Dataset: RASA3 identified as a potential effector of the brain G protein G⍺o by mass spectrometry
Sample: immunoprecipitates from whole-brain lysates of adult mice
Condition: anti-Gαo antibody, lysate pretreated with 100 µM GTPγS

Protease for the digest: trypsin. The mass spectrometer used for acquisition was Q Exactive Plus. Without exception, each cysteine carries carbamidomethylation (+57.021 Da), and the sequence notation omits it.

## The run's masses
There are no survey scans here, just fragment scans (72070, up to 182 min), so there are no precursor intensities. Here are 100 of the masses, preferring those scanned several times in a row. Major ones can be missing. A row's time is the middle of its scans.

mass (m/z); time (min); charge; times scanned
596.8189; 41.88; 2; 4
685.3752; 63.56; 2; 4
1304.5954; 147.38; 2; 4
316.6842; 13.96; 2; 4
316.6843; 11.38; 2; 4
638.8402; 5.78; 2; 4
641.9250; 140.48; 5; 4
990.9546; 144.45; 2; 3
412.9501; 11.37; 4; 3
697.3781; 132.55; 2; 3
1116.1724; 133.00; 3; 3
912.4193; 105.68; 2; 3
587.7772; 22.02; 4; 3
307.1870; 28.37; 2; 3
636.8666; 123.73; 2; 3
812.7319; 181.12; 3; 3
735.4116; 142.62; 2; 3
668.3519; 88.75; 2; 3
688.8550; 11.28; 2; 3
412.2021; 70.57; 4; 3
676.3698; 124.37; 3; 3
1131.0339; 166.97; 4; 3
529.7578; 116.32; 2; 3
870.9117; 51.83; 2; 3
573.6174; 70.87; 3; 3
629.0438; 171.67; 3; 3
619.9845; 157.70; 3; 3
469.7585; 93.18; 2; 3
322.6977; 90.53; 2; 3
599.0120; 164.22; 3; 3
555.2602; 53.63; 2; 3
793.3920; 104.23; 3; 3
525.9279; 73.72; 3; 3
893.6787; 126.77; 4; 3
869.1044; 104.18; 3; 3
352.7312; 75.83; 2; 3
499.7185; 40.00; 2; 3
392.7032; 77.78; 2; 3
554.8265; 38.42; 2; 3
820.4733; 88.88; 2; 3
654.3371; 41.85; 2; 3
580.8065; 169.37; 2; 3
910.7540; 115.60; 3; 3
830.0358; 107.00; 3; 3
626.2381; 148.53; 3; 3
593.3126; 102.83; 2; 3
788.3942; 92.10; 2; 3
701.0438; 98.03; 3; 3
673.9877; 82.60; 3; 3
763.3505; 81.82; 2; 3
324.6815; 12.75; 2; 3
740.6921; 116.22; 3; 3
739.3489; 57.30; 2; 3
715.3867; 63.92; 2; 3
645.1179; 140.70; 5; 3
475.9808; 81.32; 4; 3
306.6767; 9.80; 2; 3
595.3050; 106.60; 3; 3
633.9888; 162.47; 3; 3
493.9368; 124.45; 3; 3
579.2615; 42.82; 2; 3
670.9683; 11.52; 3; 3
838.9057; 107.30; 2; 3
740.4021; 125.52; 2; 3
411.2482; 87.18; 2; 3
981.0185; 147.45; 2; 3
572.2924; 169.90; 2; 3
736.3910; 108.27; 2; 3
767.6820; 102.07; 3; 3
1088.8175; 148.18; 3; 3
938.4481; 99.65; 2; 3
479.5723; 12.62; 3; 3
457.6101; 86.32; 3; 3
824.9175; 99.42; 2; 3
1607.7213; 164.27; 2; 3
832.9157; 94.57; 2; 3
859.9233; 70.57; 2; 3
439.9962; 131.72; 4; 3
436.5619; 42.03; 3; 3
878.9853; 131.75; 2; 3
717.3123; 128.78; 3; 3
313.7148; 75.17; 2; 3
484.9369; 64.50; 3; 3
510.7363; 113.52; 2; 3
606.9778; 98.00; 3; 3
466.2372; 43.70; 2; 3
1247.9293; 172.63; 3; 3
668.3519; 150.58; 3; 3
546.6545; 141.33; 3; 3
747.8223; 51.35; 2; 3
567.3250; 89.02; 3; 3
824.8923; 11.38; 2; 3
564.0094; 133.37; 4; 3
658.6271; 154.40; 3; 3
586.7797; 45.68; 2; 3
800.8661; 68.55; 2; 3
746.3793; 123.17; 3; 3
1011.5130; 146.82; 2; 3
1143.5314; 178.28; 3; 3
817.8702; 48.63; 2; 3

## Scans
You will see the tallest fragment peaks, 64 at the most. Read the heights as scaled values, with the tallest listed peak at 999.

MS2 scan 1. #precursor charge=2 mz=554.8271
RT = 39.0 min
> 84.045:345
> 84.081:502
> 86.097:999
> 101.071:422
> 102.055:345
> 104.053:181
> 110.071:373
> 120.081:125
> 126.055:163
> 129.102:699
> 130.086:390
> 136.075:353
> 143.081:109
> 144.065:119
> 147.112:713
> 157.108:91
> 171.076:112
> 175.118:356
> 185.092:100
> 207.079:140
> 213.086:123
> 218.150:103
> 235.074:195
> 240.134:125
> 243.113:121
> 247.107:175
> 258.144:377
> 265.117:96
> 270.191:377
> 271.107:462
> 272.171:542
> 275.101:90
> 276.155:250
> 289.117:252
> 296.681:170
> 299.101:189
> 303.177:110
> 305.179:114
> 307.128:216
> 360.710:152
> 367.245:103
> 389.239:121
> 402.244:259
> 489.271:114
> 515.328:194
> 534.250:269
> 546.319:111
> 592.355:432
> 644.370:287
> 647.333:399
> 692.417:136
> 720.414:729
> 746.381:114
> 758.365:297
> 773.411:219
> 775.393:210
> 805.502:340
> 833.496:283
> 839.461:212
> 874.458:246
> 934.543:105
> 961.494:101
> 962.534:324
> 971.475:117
Peak assignments:
y1 +K 147.112
y2 +E 276.155
y3 +I 389.239
y7 839.461
b2 +RL 270.191
b3 +P 367.245
b5 +PQ 592.355
b5++ 296.681
b6 +Q 720.414
b6++ 360.710
b7 +I 833.496
b8 +E 962.534
y1-H2O 129.102
y1-NH3 130.086
y2-H2O 258.144
a6 692.417
a7 805.502
a8 934.543
imm(E-H2O) 84.045
imm(K-NH3) 84.081
imm(L/I) 86.097
imm(Q) 101.071
imm(E) 102.055
Shortlist: {"RLPPQQIEK": "confident, 99%"}
Protein: F-actin-capping protein subunit beta (Capzb, P47757)

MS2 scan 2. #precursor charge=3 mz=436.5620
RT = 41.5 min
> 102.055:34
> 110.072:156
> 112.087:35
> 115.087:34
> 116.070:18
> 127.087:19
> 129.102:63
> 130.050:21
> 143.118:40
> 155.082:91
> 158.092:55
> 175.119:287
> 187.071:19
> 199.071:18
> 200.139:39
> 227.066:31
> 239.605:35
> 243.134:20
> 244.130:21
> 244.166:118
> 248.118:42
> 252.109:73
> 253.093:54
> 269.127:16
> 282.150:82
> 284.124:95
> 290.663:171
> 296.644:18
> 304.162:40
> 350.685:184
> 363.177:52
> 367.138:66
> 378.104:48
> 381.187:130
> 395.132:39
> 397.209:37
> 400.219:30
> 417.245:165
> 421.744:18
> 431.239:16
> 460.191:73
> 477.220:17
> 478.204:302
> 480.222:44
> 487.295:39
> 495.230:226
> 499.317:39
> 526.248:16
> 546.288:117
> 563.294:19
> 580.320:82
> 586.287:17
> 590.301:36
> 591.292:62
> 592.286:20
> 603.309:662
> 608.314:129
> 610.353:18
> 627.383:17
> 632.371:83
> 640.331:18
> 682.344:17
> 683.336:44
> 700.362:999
Peak assignments:
y1 +R 175.119
y2 +E 304.162
y3 +L 417.245
y4 +E 546.288
y5 +G 603.309
y6 +P 700.362
y6++ 350.685
b2 +KD 244.130
b3 +H 381.187
b4 +N 495.230
b4++ 248.118
b5 +I 608.314
y1-NH3 158.092
y3-NH3 400.219
y5-NH3 586.287
y6-NH3 683.336
b3-H2O 363.177
b4-H2O 477.220
b4-NH3 478.204
b4-NH3++ 239.605
b5-NH3 591.292
a5 580.320
internal-PG-CO 127.087
internal-PG 155.082
internal-GE 187.071
internal-EL 243.134
internal-HN 252.109
internal-DH 253.093
internal-PGE 284.124
internal-DHN 367.138
internal-IPGE 397.209
internal-DHNI 480.222
internal-PGELE 526.248
imm(E) 102.055
imm(H) 110.072
imm(R-NH3) 112.087
Shortlist: {"KDHNIPGELER": "confident, 99%"}
Protein: Myosin-10 (Myh10, Q61879)

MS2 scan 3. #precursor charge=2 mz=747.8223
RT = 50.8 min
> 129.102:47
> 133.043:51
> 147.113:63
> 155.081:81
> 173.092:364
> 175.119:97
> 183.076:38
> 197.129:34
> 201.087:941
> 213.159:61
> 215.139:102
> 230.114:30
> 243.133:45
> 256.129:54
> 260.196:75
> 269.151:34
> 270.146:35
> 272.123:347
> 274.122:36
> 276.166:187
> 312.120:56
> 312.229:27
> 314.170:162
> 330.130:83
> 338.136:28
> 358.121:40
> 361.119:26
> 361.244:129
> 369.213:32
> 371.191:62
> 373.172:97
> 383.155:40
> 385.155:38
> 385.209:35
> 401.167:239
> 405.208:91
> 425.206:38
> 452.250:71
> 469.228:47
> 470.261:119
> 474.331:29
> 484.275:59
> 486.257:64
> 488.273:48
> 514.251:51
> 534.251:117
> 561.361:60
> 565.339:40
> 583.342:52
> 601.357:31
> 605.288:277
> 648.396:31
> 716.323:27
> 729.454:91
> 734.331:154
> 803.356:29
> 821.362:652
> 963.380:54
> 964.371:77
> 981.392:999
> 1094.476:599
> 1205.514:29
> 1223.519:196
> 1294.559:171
Peak assignments:
y1 +R 175.119
y2 +T 276.166
y3 +E 405.208
y4 +E 534.251
y5 +A 605.288
y6 +E 734.331
y7 +S 821.362
y8 +C 981.392
y9 +L 1094.476
y10 +E 1223.519
y11 +A 1294.559
b2 +AE 201.087
b3 +A 272.123
b4 +E 401.167
b5 +L 514.251
y6-H2O 716.323
y7-H2O 803.356
y8-H2O 963.380
y8-NH3 964.371
y10-H2O 1205.514
b2-H2O 183.076
b4-H2O 383.155
a2 173.092
a4 373.172
a5 486.257
internal-EL-CO 215.139
internal-EL 243.133
internal-LC 274.122
internal-EAE-H2O 312.120
internal-AEL 314.170
internal-EAE 330.130
imm(C(cam)) 133.043
Shortlist: {"AEAELCSEAEETR": "confident, 99%"}
Protein: Myosin-14 (Myh14, Q6URW6)

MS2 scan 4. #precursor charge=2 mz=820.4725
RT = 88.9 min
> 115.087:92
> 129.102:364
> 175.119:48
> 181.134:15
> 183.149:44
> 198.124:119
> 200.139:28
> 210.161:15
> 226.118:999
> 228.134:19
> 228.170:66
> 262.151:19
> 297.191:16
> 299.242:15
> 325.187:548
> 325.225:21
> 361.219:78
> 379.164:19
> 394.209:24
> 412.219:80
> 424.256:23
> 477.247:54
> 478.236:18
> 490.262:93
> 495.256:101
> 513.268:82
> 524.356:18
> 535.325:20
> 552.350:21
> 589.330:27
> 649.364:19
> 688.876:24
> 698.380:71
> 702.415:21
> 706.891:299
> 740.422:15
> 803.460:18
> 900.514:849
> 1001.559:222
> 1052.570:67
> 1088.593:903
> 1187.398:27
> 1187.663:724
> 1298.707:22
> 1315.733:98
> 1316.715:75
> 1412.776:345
Peak assignments:
y1 +R 175.119
y2 +S 262.151
y3 +V 361.219
y4 +E 490.262
y5 +V 589.330
y6 +L 702.415
y7 +T 803.460
y8 +P 900.514
y9 +T 1001.559
y10 +S 1088.593
y11 +V 1187.663
y13 +PQ 1412.776
y13++ 706.891
b2 +KV 228.170
b3 +P 325.225
b5 +QV 552.350
y12-H2O++ 649.364
y13-NH3++ 698.380
b2-H2O 210.161
b5-NH3 535.325
a5 524.356
internal-PQ-CO 198.124
internal-QV-CO 200.139
internal-PQ 226.118
internal-QV 228.134
internal-VPQ 325.187
internal-PQVS 412.219
internal-VPQV 424.256
internal-PQVST 513.268
Shortlist: {"KVPQVSTPTLVEVSR": "confident, 99%"}
Protein: Albumin (ALB, P02769, Bos taurus), a common contaminant

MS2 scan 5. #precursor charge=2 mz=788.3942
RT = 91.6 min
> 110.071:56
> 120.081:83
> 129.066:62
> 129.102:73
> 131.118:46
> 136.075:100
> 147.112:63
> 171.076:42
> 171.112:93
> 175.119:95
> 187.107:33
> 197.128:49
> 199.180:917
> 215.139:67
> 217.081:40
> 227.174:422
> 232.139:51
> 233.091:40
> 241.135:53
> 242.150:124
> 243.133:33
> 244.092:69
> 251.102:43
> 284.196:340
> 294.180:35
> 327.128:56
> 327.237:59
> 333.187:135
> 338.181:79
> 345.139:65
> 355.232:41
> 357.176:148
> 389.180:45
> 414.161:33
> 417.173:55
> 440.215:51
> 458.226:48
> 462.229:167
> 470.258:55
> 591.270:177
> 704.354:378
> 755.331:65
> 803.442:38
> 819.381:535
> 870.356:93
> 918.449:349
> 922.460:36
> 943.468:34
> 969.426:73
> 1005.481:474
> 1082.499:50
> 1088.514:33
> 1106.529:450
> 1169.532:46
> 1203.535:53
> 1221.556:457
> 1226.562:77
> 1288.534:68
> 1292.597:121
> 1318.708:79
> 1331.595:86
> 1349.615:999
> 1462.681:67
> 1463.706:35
Peak assignments:
y1 +R 175.119
y2 +G 232.139
y3 +T 333.187
y4 +E 462.229
y5 +E 591.270
y6 +L 704.354
y7 +D 819.381
y8 +V 918.449
y9 +S 1005.481
y10 +T 1106.529
y11 +D 1221.556
y12 +A 1292.597
y13 +G 1349.615
b2 +IL 227.174
b3 +G 284.196
b4 +A 355.232
b5 +D 470.258
y10-H2O 1088.514
y11-H2O 1203.535
y13-H2O 1331.595
a2 199.180
a4 327.237
internal-GA 129.066
internal-LG 171.112
internal-SV 187.107
internal-LE-CO 215.139
internal-DT 217.081
internal-LGA 242.150
internal-LE 243.133
internal-GAD 244.092
internal-GADT 345.139
internal-LGAD 357.176
Shortlist: {"ILGADTSVDLEETGR": "confident, 99%"}
Protein: ATP synthase F(1) complex subunit alpha, mitochondrial (Atp5f1a, Q03265)

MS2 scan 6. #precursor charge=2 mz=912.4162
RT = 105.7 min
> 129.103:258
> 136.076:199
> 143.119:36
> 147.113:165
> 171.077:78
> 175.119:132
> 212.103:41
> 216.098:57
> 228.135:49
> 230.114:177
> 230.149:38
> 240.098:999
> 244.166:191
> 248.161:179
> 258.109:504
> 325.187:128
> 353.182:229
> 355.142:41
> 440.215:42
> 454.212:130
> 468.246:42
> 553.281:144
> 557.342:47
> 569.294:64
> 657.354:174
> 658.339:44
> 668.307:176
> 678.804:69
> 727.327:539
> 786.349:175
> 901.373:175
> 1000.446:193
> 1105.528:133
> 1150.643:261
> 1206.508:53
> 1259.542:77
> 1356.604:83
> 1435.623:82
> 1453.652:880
Peak assignments:
y1 +K 147.113
y2 +T 248.161
y5 +TGY 569.294
y7 +CG 786.349
y8 +D 901.373
y9 +V 1000.446
y11 +CV 1259.542
y12++ +P 678.804
y13 +P 1453.652
y13++ 727.327
b2 +[Acetyl]-AG 171.077
b3 +S 258.109
b5 +LP 468.246
b13 1356.604
y1-H2O 129.103
y2-H2O 230.149
y13-H2O 1435.623
b3-H2O 240.098
b4-H2O 353.182
a3 230.114
internal-GTG 216.098
internal-PPC 355.142
internal-PPCV 454.212
internal-PPCVV 553.281
internal-PPCVVD 668.307
imm(Y) 136.076
Shortlist: {"[Acetyl]-AGSLPPCVVDCGTGYTK": "confident, 99%"}
Protein: Actin-related protein 3B (Actr3b, Q641P0)

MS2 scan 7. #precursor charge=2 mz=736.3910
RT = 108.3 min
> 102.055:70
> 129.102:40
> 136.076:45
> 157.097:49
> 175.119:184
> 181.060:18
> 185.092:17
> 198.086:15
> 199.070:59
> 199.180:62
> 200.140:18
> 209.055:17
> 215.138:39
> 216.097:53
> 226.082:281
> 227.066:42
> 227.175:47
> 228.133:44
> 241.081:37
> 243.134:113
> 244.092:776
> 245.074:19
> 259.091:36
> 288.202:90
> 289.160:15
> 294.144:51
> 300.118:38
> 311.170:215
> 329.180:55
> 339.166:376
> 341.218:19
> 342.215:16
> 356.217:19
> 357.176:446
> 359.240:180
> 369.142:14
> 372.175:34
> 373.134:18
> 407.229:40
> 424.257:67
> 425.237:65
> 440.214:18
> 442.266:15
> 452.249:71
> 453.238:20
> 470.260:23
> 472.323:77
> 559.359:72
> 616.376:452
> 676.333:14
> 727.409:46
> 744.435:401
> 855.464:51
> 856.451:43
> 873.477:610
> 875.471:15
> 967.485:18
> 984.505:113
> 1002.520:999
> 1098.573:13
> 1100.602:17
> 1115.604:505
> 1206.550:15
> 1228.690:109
Peak assignments:
y1 +R 175.119
y2 +L 288.202
y3 +A 359.240
y4 +I 472.323
y5 +S 559.359
y6 +G 616.376
y7 +Q 744.435
y8 +E 873.477
y9 +E 1002.520
y10 +L 1115.604
y11 +L 1228.690
b2 +EN 244.092
b3 +L 357.176
b4 +L 470.260
y3-NH3 342.215
y7-NH3 727.409
y8-H2O 855.464
y8-NH3 856.451
y9-H2O 984.505
y10-NH3 1098.573
b2-H2O 226.082
b2-NH3 227.066
b3-H2O 339.166
b4-H2O 452.249
b4-NH3 453.238
a1 102.055
a2 216.097
a3 329.180
a4 442.266
internal-LL-CO 199.180
internal-NL-CO 200.140
internal-LE-CO 215.138
internal-LL 227.175
internal-NL 228.133
internal-EE-H2O 241.081
internal-LE 243.134
internal-EE 259.091
internal-NLL 341.218
internal-LLE 356.217
internal-LEE 372.175
Shortlist: {"ENLLEEQGSIALR": "confident, 99%"}
Protein: Spectrin alpha chain, non-erythrocytic 1 (Sptan1, P16546)

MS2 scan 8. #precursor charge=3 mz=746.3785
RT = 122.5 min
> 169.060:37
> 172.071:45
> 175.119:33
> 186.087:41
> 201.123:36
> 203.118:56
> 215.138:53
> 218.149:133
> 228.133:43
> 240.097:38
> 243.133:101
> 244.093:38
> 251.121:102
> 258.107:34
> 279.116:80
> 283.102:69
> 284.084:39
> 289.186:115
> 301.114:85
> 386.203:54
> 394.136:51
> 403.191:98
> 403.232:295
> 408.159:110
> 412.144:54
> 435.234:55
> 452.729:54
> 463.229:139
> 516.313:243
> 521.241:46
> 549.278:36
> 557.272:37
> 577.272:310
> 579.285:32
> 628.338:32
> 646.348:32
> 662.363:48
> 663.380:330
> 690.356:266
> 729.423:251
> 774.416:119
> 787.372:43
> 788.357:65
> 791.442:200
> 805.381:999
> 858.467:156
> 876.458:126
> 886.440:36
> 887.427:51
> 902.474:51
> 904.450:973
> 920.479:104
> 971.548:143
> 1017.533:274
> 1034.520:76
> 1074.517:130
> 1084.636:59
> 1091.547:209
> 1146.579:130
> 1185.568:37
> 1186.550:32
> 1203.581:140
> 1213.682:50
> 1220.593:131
Peak assignments:
y2 +AK 218.149
y3 +A 289.186
y4 +N 403.232
y5 +I 516.313
y6 +F 663.380
y7 +Q 791.442
y8 +E 920.479
y9 +N 1034.520
y10 +G 1091.547
y11 +E 1220.593
b4 463.229
b5 +N 577.272
b6 +I 690.356
b7 +D 805.381
b7++ 403.191
b8 +V 904.450
b8++ 452.729
b9 +L 1017.533
b10 +E 1146.579
y2-NH3 201.123
y4-NH3 386.203
y7-NH3 774.416
y8-H2O 902.474
y10-NH3 1074.517
b7-H2O 787.372
b7-NH3 788.357
b8-H2O 886.440
b8-NH3 887.427
a4 435.234
a5 549.278
a6 662.363
a8 876.458
internal-GN 172.071
internal-NA 186.087
internal-LE-CO 215.138
internal-NI 228.133
internal-EQ-H2O 240.097
internal-LE 243.133
internal-NE 244.093
internal-EQ 258.107
internal-EGN-H2O 283.102
internal-EGN 301.114
Shortlist: {"[Delta:H(2)C(2)]-LGEHNIDVLEGNEQFINAAK": "probable, 85%"}
Protein: Trypsin (P00761, Sus scrofa), a common contaminant

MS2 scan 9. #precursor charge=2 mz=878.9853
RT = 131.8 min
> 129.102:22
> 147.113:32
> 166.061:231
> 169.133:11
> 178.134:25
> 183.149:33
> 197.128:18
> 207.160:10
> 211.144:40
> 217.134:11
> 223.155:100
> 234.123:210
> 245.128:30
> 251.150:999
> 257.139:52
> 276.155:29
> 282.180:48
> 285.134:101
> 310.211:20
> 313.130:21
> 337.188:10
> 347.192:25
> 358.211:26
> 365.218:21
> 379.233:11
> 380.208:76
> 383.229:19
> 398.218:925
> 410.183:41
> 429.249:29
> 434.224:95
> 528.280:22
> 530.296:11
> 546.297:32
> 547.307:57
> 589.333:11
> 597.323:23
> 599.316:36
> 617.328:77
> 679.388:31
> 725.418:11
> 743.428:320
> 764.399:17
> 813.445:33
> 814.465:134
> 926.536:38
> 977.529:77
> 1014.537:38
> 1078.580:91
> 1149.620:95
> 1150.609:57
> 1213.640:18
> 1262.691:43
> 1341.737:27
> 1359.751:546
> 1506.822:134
Peak assignments:
y1 +K 147.113
y2 +E 276.155
y3 +A 347.192
y4 +S 434.224
y5 +I 547.307
y7 +PV 743.428
y8 +A 814.465
y9 +Y 977.529
y10 +T 1078.580
y11 +A 1149.620
y12 +L 1262.691
y13 +P 1359.751
y14 +F 1506.822
b2 +IH 251.150
b3 +F 398.218
b6 +PLA 679.388
b9 +TYA 1014.537
y1-H2O 129.102
y7-H2O 725.418
y13-H2O 1341.737
y15-H2O++ 813.445
b3-H2O 380.208
a2 223.155
internal-PV-CO 169.133
internal-PL-CO 183.149
internal-PV 197.128
internal-PL 211.144
internal-FP-CO 217.134
internal-FP 245.128
internal-HF-CO 257.139
internal-PLA 282.180
internal-HF 285.134
internal-PVI 310.211
internal-FPL 358.211
internal-PLAT 383.229
internal-FPLA 429.249
internal-PVISAE 597.323
internal-PLATYA 617.328
Shortlist: {"IHFPLATYAPVISAEK": "confident, 99%"}
Protein: Tubulin alpha-1A chain (Tuba1a, P68369) (or a close relative)

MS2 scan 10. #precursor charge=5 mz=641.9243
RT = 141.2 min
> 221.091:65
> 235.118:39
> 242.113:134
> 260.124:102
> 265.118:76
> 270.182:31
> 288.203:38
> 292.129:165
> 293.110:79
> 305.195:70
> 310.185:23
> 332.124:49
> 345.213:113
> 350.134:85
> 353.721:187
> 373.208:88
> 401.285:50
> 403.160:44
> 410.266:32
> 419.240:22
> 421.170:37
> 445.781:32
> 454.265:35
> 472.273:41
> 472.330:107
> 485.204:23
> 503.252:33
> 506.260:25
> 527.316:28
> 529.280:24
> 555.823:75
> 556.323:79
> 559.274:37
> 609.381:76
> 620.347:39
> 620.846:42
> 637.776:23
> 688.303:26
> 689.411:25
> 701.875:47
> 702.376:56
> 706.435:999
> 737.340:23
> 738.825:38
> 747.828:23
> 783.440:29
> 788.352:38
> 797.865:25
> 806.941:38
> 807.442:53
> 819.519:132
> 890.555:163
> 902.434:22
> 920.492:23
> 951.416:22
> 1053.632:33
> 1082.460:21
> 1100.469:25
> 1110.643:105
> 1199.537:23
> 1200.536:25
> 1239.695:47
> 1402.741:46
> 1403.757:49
Peak assignments:
y2 +LR 288.203
y3 +I 401.285
y4 +A 472.330
y5 +H 609.381
y5++ 305.195
y6 +P 706.435
y6++ 353.721
y7 +L 819.519
y7++ 410.266
y8 +A 890.555
y8++ 445.781
y9 +Y 1053.632
y9++ 527.316
y10 +G 1110.643
y10++ 555.823
y11 +E 1239.695
y11++ 620.347
y12 +Y 1402.741
y12++ 701.875
y14++ +PI 806.941
b3 +TTG 260.124
b4 +I 373.208
b5 +V 472.273
b15++ 747.828
b18++ +VPI 902.434
y6-NH3 689.411
y6-NH3++ 345.213
b3-H2O 242.113
b5-H2O 454.265
b14-H2O++ 688.303
b15-H2O++ 738.825
b16-H2O++ 788.352
internal-GY 221.091
internal-PH 235.118
internal-GIV 270.182
internal-GYA 292.129
internal-YEG-H2O 332.124
internal-YEG 350.134
internal-ALPH 419.240
internal-EGYA 421.170
internal-PIYE 503.252
y10++ iso1 556.323
y11++ iso1 620.846
y12++ iso1 702.376
y14++ iso1 807.442
y12 iso1 1403.757
Shortlist: {"TTGIVMDSGDGVTHTVPIYEGYALPHAILR, carrying a sodium ion in place of a proton (+21.982 Da) at an undetermined site": "probable, 90%"}
Protein: Actin, cytoplasmic 1 (Actb, P60710) (or a close relative)

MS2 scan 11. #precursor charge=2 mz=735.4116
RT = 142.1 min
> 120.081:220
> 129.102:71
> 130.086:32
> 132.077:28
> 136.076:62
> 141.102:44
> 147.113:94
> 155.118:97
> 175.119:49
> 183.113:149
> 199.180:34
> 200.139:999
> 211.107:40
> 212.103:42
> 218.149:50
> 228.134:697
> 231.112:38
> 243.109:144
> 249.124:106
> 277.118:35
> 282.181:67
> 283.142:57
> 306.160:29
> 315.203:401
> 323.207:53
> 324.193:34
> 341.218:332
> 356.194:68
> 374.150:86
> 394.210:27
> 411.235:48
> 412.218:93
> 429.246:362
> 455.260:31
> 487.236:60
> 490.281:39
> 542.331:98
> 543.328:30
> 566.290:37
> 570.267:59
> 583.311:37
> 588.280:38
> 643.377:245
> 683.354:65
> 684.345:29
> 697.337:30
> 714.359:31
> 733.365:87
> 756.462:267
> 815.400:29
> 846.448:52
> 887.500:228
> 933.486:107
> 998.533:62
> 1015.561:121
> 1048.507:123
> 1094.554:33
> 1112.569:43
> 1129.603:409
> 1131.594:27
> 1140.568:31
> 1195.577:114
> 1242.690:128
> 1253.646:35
Peak assignments:
y1 +K 147.113
y2 +A 218.149
y3 +P 315.203
y4 +N 429.246
y5 +I 542.331
y6 +T 643.377
y7 +L 756.462
y8 +M 887.500
y9 +Q 1015.561
y10 +N 1129.603
y11 +I 1242.690
b2 +NL 228.134
b3 +I 341.218
b4 +N 455.260
b6 +QM 714.359
y1-H2O 129.102
y1-NH3 130.086
y4-H2O 411.235
y4-NH3 412.218
y9-NH3 998.533
y10-NH3 1112.569
b2-NH3 211.107
b3-H2O 323.207
b3-NH3 324.193
b5-NH3 566.290
b6-NH3 697.337
a2 200.139
internal-NP 212.103
internal-NQ 243.109
internal-NPA 283.142
internal-INQ 356.194
internal-NQM 374.150
internal-INQM 487.236
Shortlist: {"NLINQMLTINPAK": "confident, 99%"}
Protein: Calcium/calmodulin-dependent protein kinase type II subunit beta (Camk2b, P28652) (or a close relative)
Further peaks fit a co-eluting peptide: EFFDSLNEAIMR, charge 2, m/z 736.35; its peaks: y1 175.119, b2 277.118, y2 306.160, y4 490.281, y6 733.365, y7 846.448, y8 933.486, y9 1048.507, y10 1195.577

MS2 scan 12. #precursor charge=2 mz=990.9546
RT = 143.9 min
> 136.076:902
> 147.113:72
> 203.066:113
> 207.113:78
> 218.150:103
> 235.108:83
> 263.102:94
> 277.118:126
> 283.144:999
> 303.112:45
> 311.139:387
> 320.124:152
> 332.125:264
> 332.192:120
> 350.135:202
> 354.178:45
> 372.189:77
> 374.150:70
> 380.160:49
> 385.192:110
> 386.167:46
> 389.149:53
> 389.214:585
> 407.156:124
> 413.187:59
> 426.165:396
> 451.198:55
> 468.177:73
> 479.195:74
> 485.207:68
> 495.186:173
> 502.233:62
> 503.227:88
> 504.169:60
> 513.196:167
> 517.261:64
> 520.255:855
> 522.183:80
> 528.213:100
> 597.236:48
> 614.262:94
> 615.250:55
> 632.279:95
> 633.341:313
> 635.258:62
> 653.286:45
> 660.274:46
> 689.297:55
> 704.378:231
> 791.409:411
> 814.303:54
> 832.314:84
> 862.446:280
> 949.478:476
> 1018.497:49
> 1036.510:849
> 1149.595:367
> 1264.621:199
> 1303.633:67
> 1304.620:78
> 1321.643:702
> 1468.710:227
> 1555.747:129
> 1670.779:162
Peak assignments:
y1 +K 147.113
y2 +A 218.150
y3 +N 332.192
y4 +G 389.214
y5 +M 520.255
y6 +I 633.341
y7 +A 704.378
y8 +S 791.409
y9 +A 862.446
y10 +S 949.478
y11 +S 1036.510
y12 +L 1149.595
y13 +D 1264.621
y14 +G 1321.643
y15 +F 1468.710
y16 +S 1555.747
y17 +D 1670.779
b2 +YF 311.139
b3 +D 426.165
b4 +S 513.196
b5 +F 660.274
b7 +GD 832.314
y4-NH3 372.189
y5-NH3 503.227
y11-H2O 1018.497
y14-H2O 1303.633
y14-NH3 1304.620
b4-H2O 495.186
b7-H2O 814.303
a2 283.144
a4 485.207
internal-DS 203.066
internal-SF-CO 207.113
internal-SF 235.108
internal-FD 263.102
internal-MGN 303.112
internal-FGD 320.124
internal-FDS-H2O 332.125
internal-FDS 350.135
internal-MGNA 374.150
internal-DSFG 407.156
imm(Y) 136.076
Shortlist: {"YFDSFGDLSSASAIMGNAK": "confident, 99%"}
Protein: Hemoglobin subunit beta-1 (Hbb-b1, P02088) (or a close relative)

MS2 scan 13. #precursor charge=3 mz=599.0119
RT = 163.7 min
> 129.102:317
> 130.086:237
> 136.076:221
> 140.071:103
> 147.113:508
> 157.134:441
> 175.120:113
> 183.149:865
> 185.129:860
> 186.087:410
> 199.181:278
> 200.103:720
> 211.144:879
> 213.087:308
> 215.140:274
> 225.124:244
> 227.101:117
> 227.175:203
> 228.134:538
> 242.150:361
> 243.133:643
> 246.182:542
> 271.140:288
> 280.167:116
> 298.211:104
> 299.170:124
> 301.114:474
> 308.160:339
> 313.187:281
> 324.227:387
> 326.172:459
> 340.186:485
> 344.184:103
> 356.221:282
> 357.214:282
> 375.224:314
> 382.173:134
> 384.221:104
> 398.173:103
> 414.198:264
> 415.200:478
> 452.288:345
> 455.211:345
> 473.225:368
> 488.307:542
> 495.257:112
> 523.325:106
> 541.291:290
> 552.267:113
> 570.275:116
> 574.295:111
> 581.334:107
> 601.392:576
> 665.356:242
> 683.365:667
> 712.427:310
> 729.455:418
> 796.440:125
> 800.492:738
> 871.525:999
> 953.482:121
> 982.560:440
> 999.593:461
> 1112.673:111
Peak assignments:
y1 +K 147.113
y2 +V 246.182
y3 +Q[Deamidated] 375.224
y4 +L 488.307
y5 +L 601.392
y6 +Q 729.455
y7 +A 800.492
y8 +A 871.525
y9 +Q 999.593
y10 +I 1112.673
b3 +ETL 344.184
b4 +E 473.225
b5 +P 570.275
b6 +L 683.365
b7 +I 796.440
y1-H2O 129.102
y1-NH3 130.086
y3-H2O 357.214
y6-NH3 712.427
y9-NH3 982.560
b2-H2O 213.087
b3-H2O 326.172
b4-H2O 455.211
b5-H2O 552.267
b6-H2O 665.356
internal-PL-CO 183.149
internal-LI-CO 199.181
internal-QA 200.103
internal-PL 211.144
internal-TL 215.140
internal-LE-H2O 225.124
internal-EP 227.101
internal-LI 227.175
internal-IQ 242.150
internal-LE 243.133
internal-QAA 271.140
internal-IQA 313.187
internal-PLI 324.227
internal-LEP 340.186
internal-LLQ[Deamidated] 356.221
internal-PLIQ 452.288
internal-PLIQA 523.325
Shortlist: {"ETLEPLIQAAQLLQ[Deamidated]VK": "confident, 99%"}
Protein: Unconventional myosin-Va (Myo5a, Q99104)

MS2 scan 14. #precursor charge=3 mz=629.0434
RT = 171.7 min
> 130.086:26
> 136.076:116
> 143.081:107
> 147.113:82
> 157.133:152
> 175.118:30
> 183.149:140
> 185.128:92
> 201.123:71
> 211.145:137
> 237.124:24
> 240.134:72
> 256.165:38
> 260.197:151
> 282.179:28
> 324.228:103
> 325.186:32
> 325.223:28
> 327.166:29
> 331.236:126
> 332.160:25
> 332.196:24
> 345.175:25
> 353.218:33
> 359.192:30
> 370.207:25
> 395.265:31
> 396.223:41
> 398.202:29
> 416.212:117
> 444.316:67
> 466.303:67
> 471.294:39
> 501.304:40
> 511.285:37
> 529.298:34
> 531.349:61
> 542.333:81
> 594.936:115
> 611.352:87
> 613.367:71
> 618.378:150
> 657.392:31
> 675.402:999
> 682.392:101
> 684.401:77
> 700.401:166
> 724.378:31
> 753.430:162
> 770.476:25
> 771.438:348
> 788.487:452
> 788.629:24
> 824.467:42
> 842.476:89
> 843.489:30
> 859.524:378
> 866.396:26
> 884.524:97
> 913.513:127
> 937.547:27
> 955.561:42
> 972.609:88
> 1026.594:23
Peak assignments:
y1 +K 147.113
y2 +L 260.197
y3 +A 331.236
y4 +L 444.316
y5 +S 531.349
y6 +S 618.378
y7 +G 675.402
y8 +L 788.487
y9 +A 859.524
y10 +L 972.609
b2 +AA 143.081
b3 +P 240.134
b4 +I 353.218
b5 +L 466.303
b6 +F 613.367
b7 +A 684.401
b8 +S 771.438
b9 +A 842.476
b10 +A 913.513
b11 +L 1026.594
y1-NH3 130.086
y7-H2O 657.392
y8-H2O 770.476
b8-H2O 753.430
b9-H2O 824.467
a4 325.223
internal-AL-CO 157.133
internal-PI-CO 183.149
internal-AL 185.128
internal-SL 201.123
internal-PI 211.145
internal-AAL 256.165
internal-API 282.179
internal-PIL 324.228
internal-LFA 332.196
internal-LGSS 345.175
internal-SSLA 359.192
internal-APIL 395.265
internal-PILF 471.294
internal-PILFA 542.333
Shortlist: {"AAPILFASAALALGSSLALK": "confident, 99%"}
Protein: Synaptic vesicle glycoprotein 2A (Sv2a, Q9JIS5)

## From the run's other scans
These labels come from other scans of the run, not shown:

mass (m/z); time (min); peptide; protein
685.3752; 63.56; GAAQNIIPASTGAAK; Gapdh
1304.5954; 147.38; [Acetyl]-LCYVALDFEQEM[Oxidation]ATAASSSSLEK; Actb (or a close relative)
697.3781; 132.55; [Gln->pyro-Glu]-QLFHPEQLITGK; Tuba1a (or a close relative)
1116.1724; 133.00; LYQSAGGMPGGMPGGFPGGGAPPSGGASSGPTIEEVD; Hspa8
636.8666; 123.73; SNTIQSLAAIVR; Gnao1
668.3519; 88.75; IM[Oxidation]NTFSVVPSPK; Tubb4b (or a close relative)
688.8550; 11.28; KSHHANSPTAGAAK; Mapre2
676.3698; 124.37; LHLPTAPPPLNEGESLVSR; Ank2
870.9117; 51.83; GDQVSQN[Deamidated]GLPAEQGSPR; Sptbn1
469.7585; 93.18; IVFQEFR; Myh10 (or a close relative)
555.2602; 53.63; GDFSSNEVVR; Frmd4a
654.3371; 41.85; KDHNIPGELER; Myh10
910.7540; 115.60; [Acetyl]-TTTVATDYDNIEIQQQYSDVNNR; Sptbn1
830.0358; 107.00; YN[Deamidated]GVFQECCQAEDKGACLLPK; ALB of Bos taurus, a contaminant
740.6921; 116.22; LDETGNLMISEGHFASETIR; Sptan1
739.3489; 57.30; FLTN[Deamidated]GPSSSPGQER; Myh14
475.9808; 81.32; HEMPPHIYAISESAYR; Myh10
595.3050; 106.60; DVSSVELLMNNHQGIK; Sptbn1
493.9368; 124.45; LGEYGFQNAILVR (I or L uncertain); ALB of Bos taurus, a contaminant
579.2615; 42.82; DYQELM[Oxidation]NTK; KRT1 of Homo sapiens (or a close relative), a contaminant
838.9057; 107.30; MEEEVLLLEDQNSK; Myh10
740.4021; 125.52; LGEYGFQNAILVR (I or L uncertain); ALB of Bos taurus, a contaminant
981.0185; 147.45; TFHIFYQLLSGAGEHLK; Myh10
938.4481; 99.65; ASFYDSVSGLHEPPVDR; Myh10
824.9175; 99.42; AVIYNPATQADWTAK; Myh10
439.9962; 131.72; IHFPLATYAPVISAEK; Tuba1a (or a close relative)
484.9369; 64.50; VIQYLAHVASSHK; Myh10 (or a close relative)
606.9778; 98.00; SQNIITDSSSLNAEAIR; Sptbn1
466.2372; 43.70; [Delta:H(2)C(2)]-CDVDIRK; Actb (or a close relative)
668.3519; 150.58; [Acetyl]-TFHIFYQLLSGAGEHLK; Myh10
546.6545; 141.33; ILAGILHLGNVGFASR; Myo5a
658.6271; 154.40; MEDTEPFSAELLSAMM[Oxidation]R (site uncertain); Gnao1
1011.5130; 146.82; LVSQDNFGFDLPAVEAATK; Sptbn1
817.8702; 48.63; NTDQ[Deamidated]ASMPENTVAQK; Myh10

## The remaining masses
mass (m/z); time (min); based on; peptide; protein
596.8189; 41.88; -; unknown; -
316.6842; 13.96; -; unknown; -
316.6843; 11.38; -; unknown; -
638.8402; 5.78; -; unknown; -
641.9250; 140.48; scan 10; TTGIVMDSGDGVTHTVPIYEGYALPHAILR, carrying a sodium ion in place of a proton (+21.982 Da) at an undetermined site; Actb (or a close relative)
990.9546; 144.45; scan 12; YFDSFGDLSSASAIMGNAK; Hbb-b1 (or a close relative)
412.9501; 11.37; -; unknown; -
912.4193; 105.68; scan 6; [Acetyl]-AGSLPPCVVDCGTGYTK; Actr3b
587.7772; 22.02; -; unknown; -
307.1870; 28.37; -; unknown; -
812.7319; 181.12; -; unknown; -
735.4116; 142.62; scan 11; NLINQMLTINPAK; Camk2b (or a close relative)
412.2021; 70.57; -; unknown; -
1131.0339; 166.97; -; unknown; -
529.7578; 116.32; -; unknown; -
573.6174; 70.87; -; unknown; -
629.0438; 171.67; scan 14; AAPILFASAALALGSSLALK; Sv2a
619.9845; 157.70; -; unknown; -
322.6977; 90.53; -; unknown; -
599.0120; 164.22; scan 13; ETLEPLIQAAQLLQ[Deamidated]VK; Myo5a
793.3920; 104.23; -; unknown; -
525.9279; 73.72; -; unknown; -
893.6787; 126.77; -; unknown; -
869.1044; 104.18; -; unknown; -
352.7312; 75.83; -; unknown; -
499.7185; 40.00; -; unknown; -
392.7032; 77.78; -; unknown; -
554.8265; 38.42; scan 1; RLPPQQIEK; Capzb
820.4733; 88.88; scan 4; KVPQVSTPTLVEVSR; ALB of Bos taurus, a contaminant
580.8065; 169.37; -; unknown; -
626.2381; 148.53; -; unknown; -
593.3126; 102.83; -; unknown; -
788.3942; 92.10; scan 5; ILGADTSVDLEETGR; Atp5f1a
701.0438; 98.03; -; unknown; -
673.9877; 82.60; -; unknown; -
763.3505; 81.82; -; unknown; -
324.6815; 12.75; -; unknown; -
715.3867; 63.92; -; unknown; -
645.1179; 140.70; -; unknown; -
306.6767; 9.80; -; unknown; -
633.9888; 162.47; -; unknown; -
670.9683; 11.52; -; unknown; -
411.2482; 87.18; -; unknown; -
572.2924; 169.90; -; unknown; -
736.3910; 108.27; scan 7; ENLLEEQGSIALR; Sptan1
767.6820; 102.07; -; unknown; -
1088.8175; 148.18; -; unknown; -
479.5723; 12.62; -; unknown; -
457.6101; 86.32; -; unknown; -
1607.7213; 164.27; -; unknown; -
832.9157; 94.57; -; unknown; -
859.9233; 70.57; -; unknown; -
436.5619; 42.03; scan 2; KDHNIPGELER; Myh10
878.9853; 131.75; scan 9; IHFPLATYAPVISAEK; Tuba1a (or a close relative)
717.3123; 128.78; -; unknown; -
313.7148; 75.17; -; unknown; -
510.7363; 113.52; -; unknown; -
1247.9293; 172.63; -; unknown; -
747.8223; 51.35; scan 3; AEAELCSEAEETR; Myh14
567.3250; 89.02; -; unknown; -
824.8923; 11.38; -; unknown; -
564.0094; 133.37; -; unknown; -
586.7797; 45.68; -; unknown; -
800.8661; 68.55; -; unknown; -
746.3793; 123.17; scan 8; [Delta:H(2)C(2)]-LGEHNIDVLEGNEQFINAAK; Trypsin (P00761) of Sus scrofa, a contaminant
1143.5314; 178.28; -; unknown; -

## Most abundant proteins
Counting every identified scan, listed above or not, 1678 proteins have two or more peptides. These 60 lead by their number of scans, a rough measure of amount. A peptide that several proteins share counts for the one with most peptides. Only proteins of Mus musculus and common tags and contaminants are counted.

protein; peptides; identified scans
Actin, cytoplasmic 1 (Actb, P60710); 116; 1671
Myosin-10 (Myh10, Q61879); 256; 1566
Spectrin alpha chain, non-erythrocytic 1 (Sptan1, P16546); 269; 1135
Spectrin beta chain, non-erythrocytic 1 (Sptbn1, Q62261); 230; 885
Myosin-9 (Myh9, Q8VDD5); 187; 822
Ankyrin-2 (Ank2, Q8C8R3); 257; 732
Unconventional myosin-Va (Myo5a, Q99104); 167; 547
Albumin (ALB, P02769, Bos taurus), a common contaminant; 76; 526
Guanine nucleotide-binding protein G(o) subunit alpha (Gnao1, P18872); 64; 497
Tubulin beta-4B chain (Tubb4b, P68372); 42; 342
Tubulin alpha-1A chain (Tuba1a, P68369) (or a close relative); 44; 335
Spectrin beta chain (Sptbn2, Q68FG2); 134; 279
Unconventional myosin-XVIIIa (Myo18a, Q9JMH9); 134; 258
Myosin-14 (Myh14, Q6URW6); 122; 213
Myosin-11 (Myh11, O08638); 96; 184
Drebrin (Dbn1, Q9QXS6); 53; 175
Cytoplasmic dynein 1 heavy chain 1 (Dync1h1, Q9JHU4); 136; 168
Myosin phosphatase Rho-interacting protein (Mprip, Q5SWZ5); 111; 155
Sodium/potassium-transporting ATPase subunit alpha-3 (Atp1a3, Q6PIC6); 54; 152
Unconventional myosin-VI (Myo6, Q64331); 80; 140
Calcium/calmodulin-dependent protein kinase type II subunit beta (Camk2b, P28652); 39; 136
Clathrin heavy chain 1 (Cltc, Q68FD5); 71; 132
Alpha-actinin-4 (Actn4, P57780); 62; 124
Plectin (Plec, Q9QXS1); 98; 111
Tubulin beta-2A chain (Tubb2a, Q7TMM9); 13; 110
Gelsolin (Gsn, P13020); 45; 109
Heat shock cognate 71 kDa protein (Hspa8, P63017); 40; 105
Signal-induced proliferation-associated 1-like protein 1 (Sipa1l1, Q8C0T5); 68; 102
Glyceraldehyde-3-phosphate dehydrogenase (Gapdh, P16858); 27; 100
[F-actin]-monooxygenase MICAL3 (Mical3, Q8CJ19); 70; 98
Alpha-adducin (Add1, Q9QYC0); 43; 98
Neurabin-2 (Ppp1r9b, Q6R891); 45; 96
SRC kinase signaling inhibitor 1 (Srcin1, Q9QWI6); 61; 94
Dihydropyrimidinase-related protein 2 (Dpysl2, O08553); 36; 94
Microtubule-actin cross-linking factor 1, isoforms 1/2/3/4 (Macf1, Q9QXZ0); 90; 93
Tropomyosin alpha-1 chain (Tpm1, P58771); 48; 93
DmX-like protein 2 (Dmxl2, Q8BPN8); 70; 87
Protein flightless-1 homolog (Flii, Q9JJ28); 53; 86
Tropomodulin-2 (Tmod2, Q9JKK7); 26; 85
Dynamin-1 (Dnm1, P39053); 53; 84
Calcium/calmodulin-dependent protein kinase type II subunit alpha (Camk2a, P11798); 23; 84
Microtubule-associated protein 2 (Map2, P20357); 66; 80
Band 4.1-like protein 3 (Epb41l3, Q9WV92); 47; 78
V-type proton ATPase catalytic subunit A (Atp6v1a, P50516); 39; 78
Actin-binding LIM protein 1 (Ablim1, Q8K4G5); 45; 73
Elongation factor 1-alpha 1 (Eef1a1, P10126); 25; 73
Neurabin-1 (Ppp1r9a, H3BJD6); 43; 69
Serine/threonine-protein phosphatase PP1-alpha catalytic subunit (Ppp1ca, P62137); 26; 69
G protein-regulated inducer of neurite outgrowth 1 (Gprin1, Q3UNH4); 48; 68
AP-2 complex subunit beta (Ap2b1, Q9DBG3); 46; 68
Isoform 2 of Leucine-rich repeat flightless-interacting protein 1 (Lrrfip1, Q3UZ39-2) (or a close relative); 39; 68
Keratin, type II cytoskeletal 1 (KRT1, P04264, Homo sapiens), a common contaminant; 38; 66
Protein phosphatase 1 regulatory subunit 12A (Ppp1r12a, Q9DBR7); 43; 65
Fascin (Fscn1, Q61553); 31; 65
Beta-adducin (Add2, Q9QYB8); 39; 64
Sarcoplasmic/endoplasmic reticulum calcium ATPase 2 (Atp2a2, O55143); 43; 62
Alpha-actinin-1 (Actn1, Q7TPR4); 36; 62
Syntaxin-binding protein 1 (Stxbp1, O08599); 37; 61
Glutamine synthetase (Glul, P15105); 28; 61
Serine/threonine-protein phosphatase 2A 65 kDa regulatory subunit A alpha isoform (Ppp2r1a, Q76MZ3); 33; 60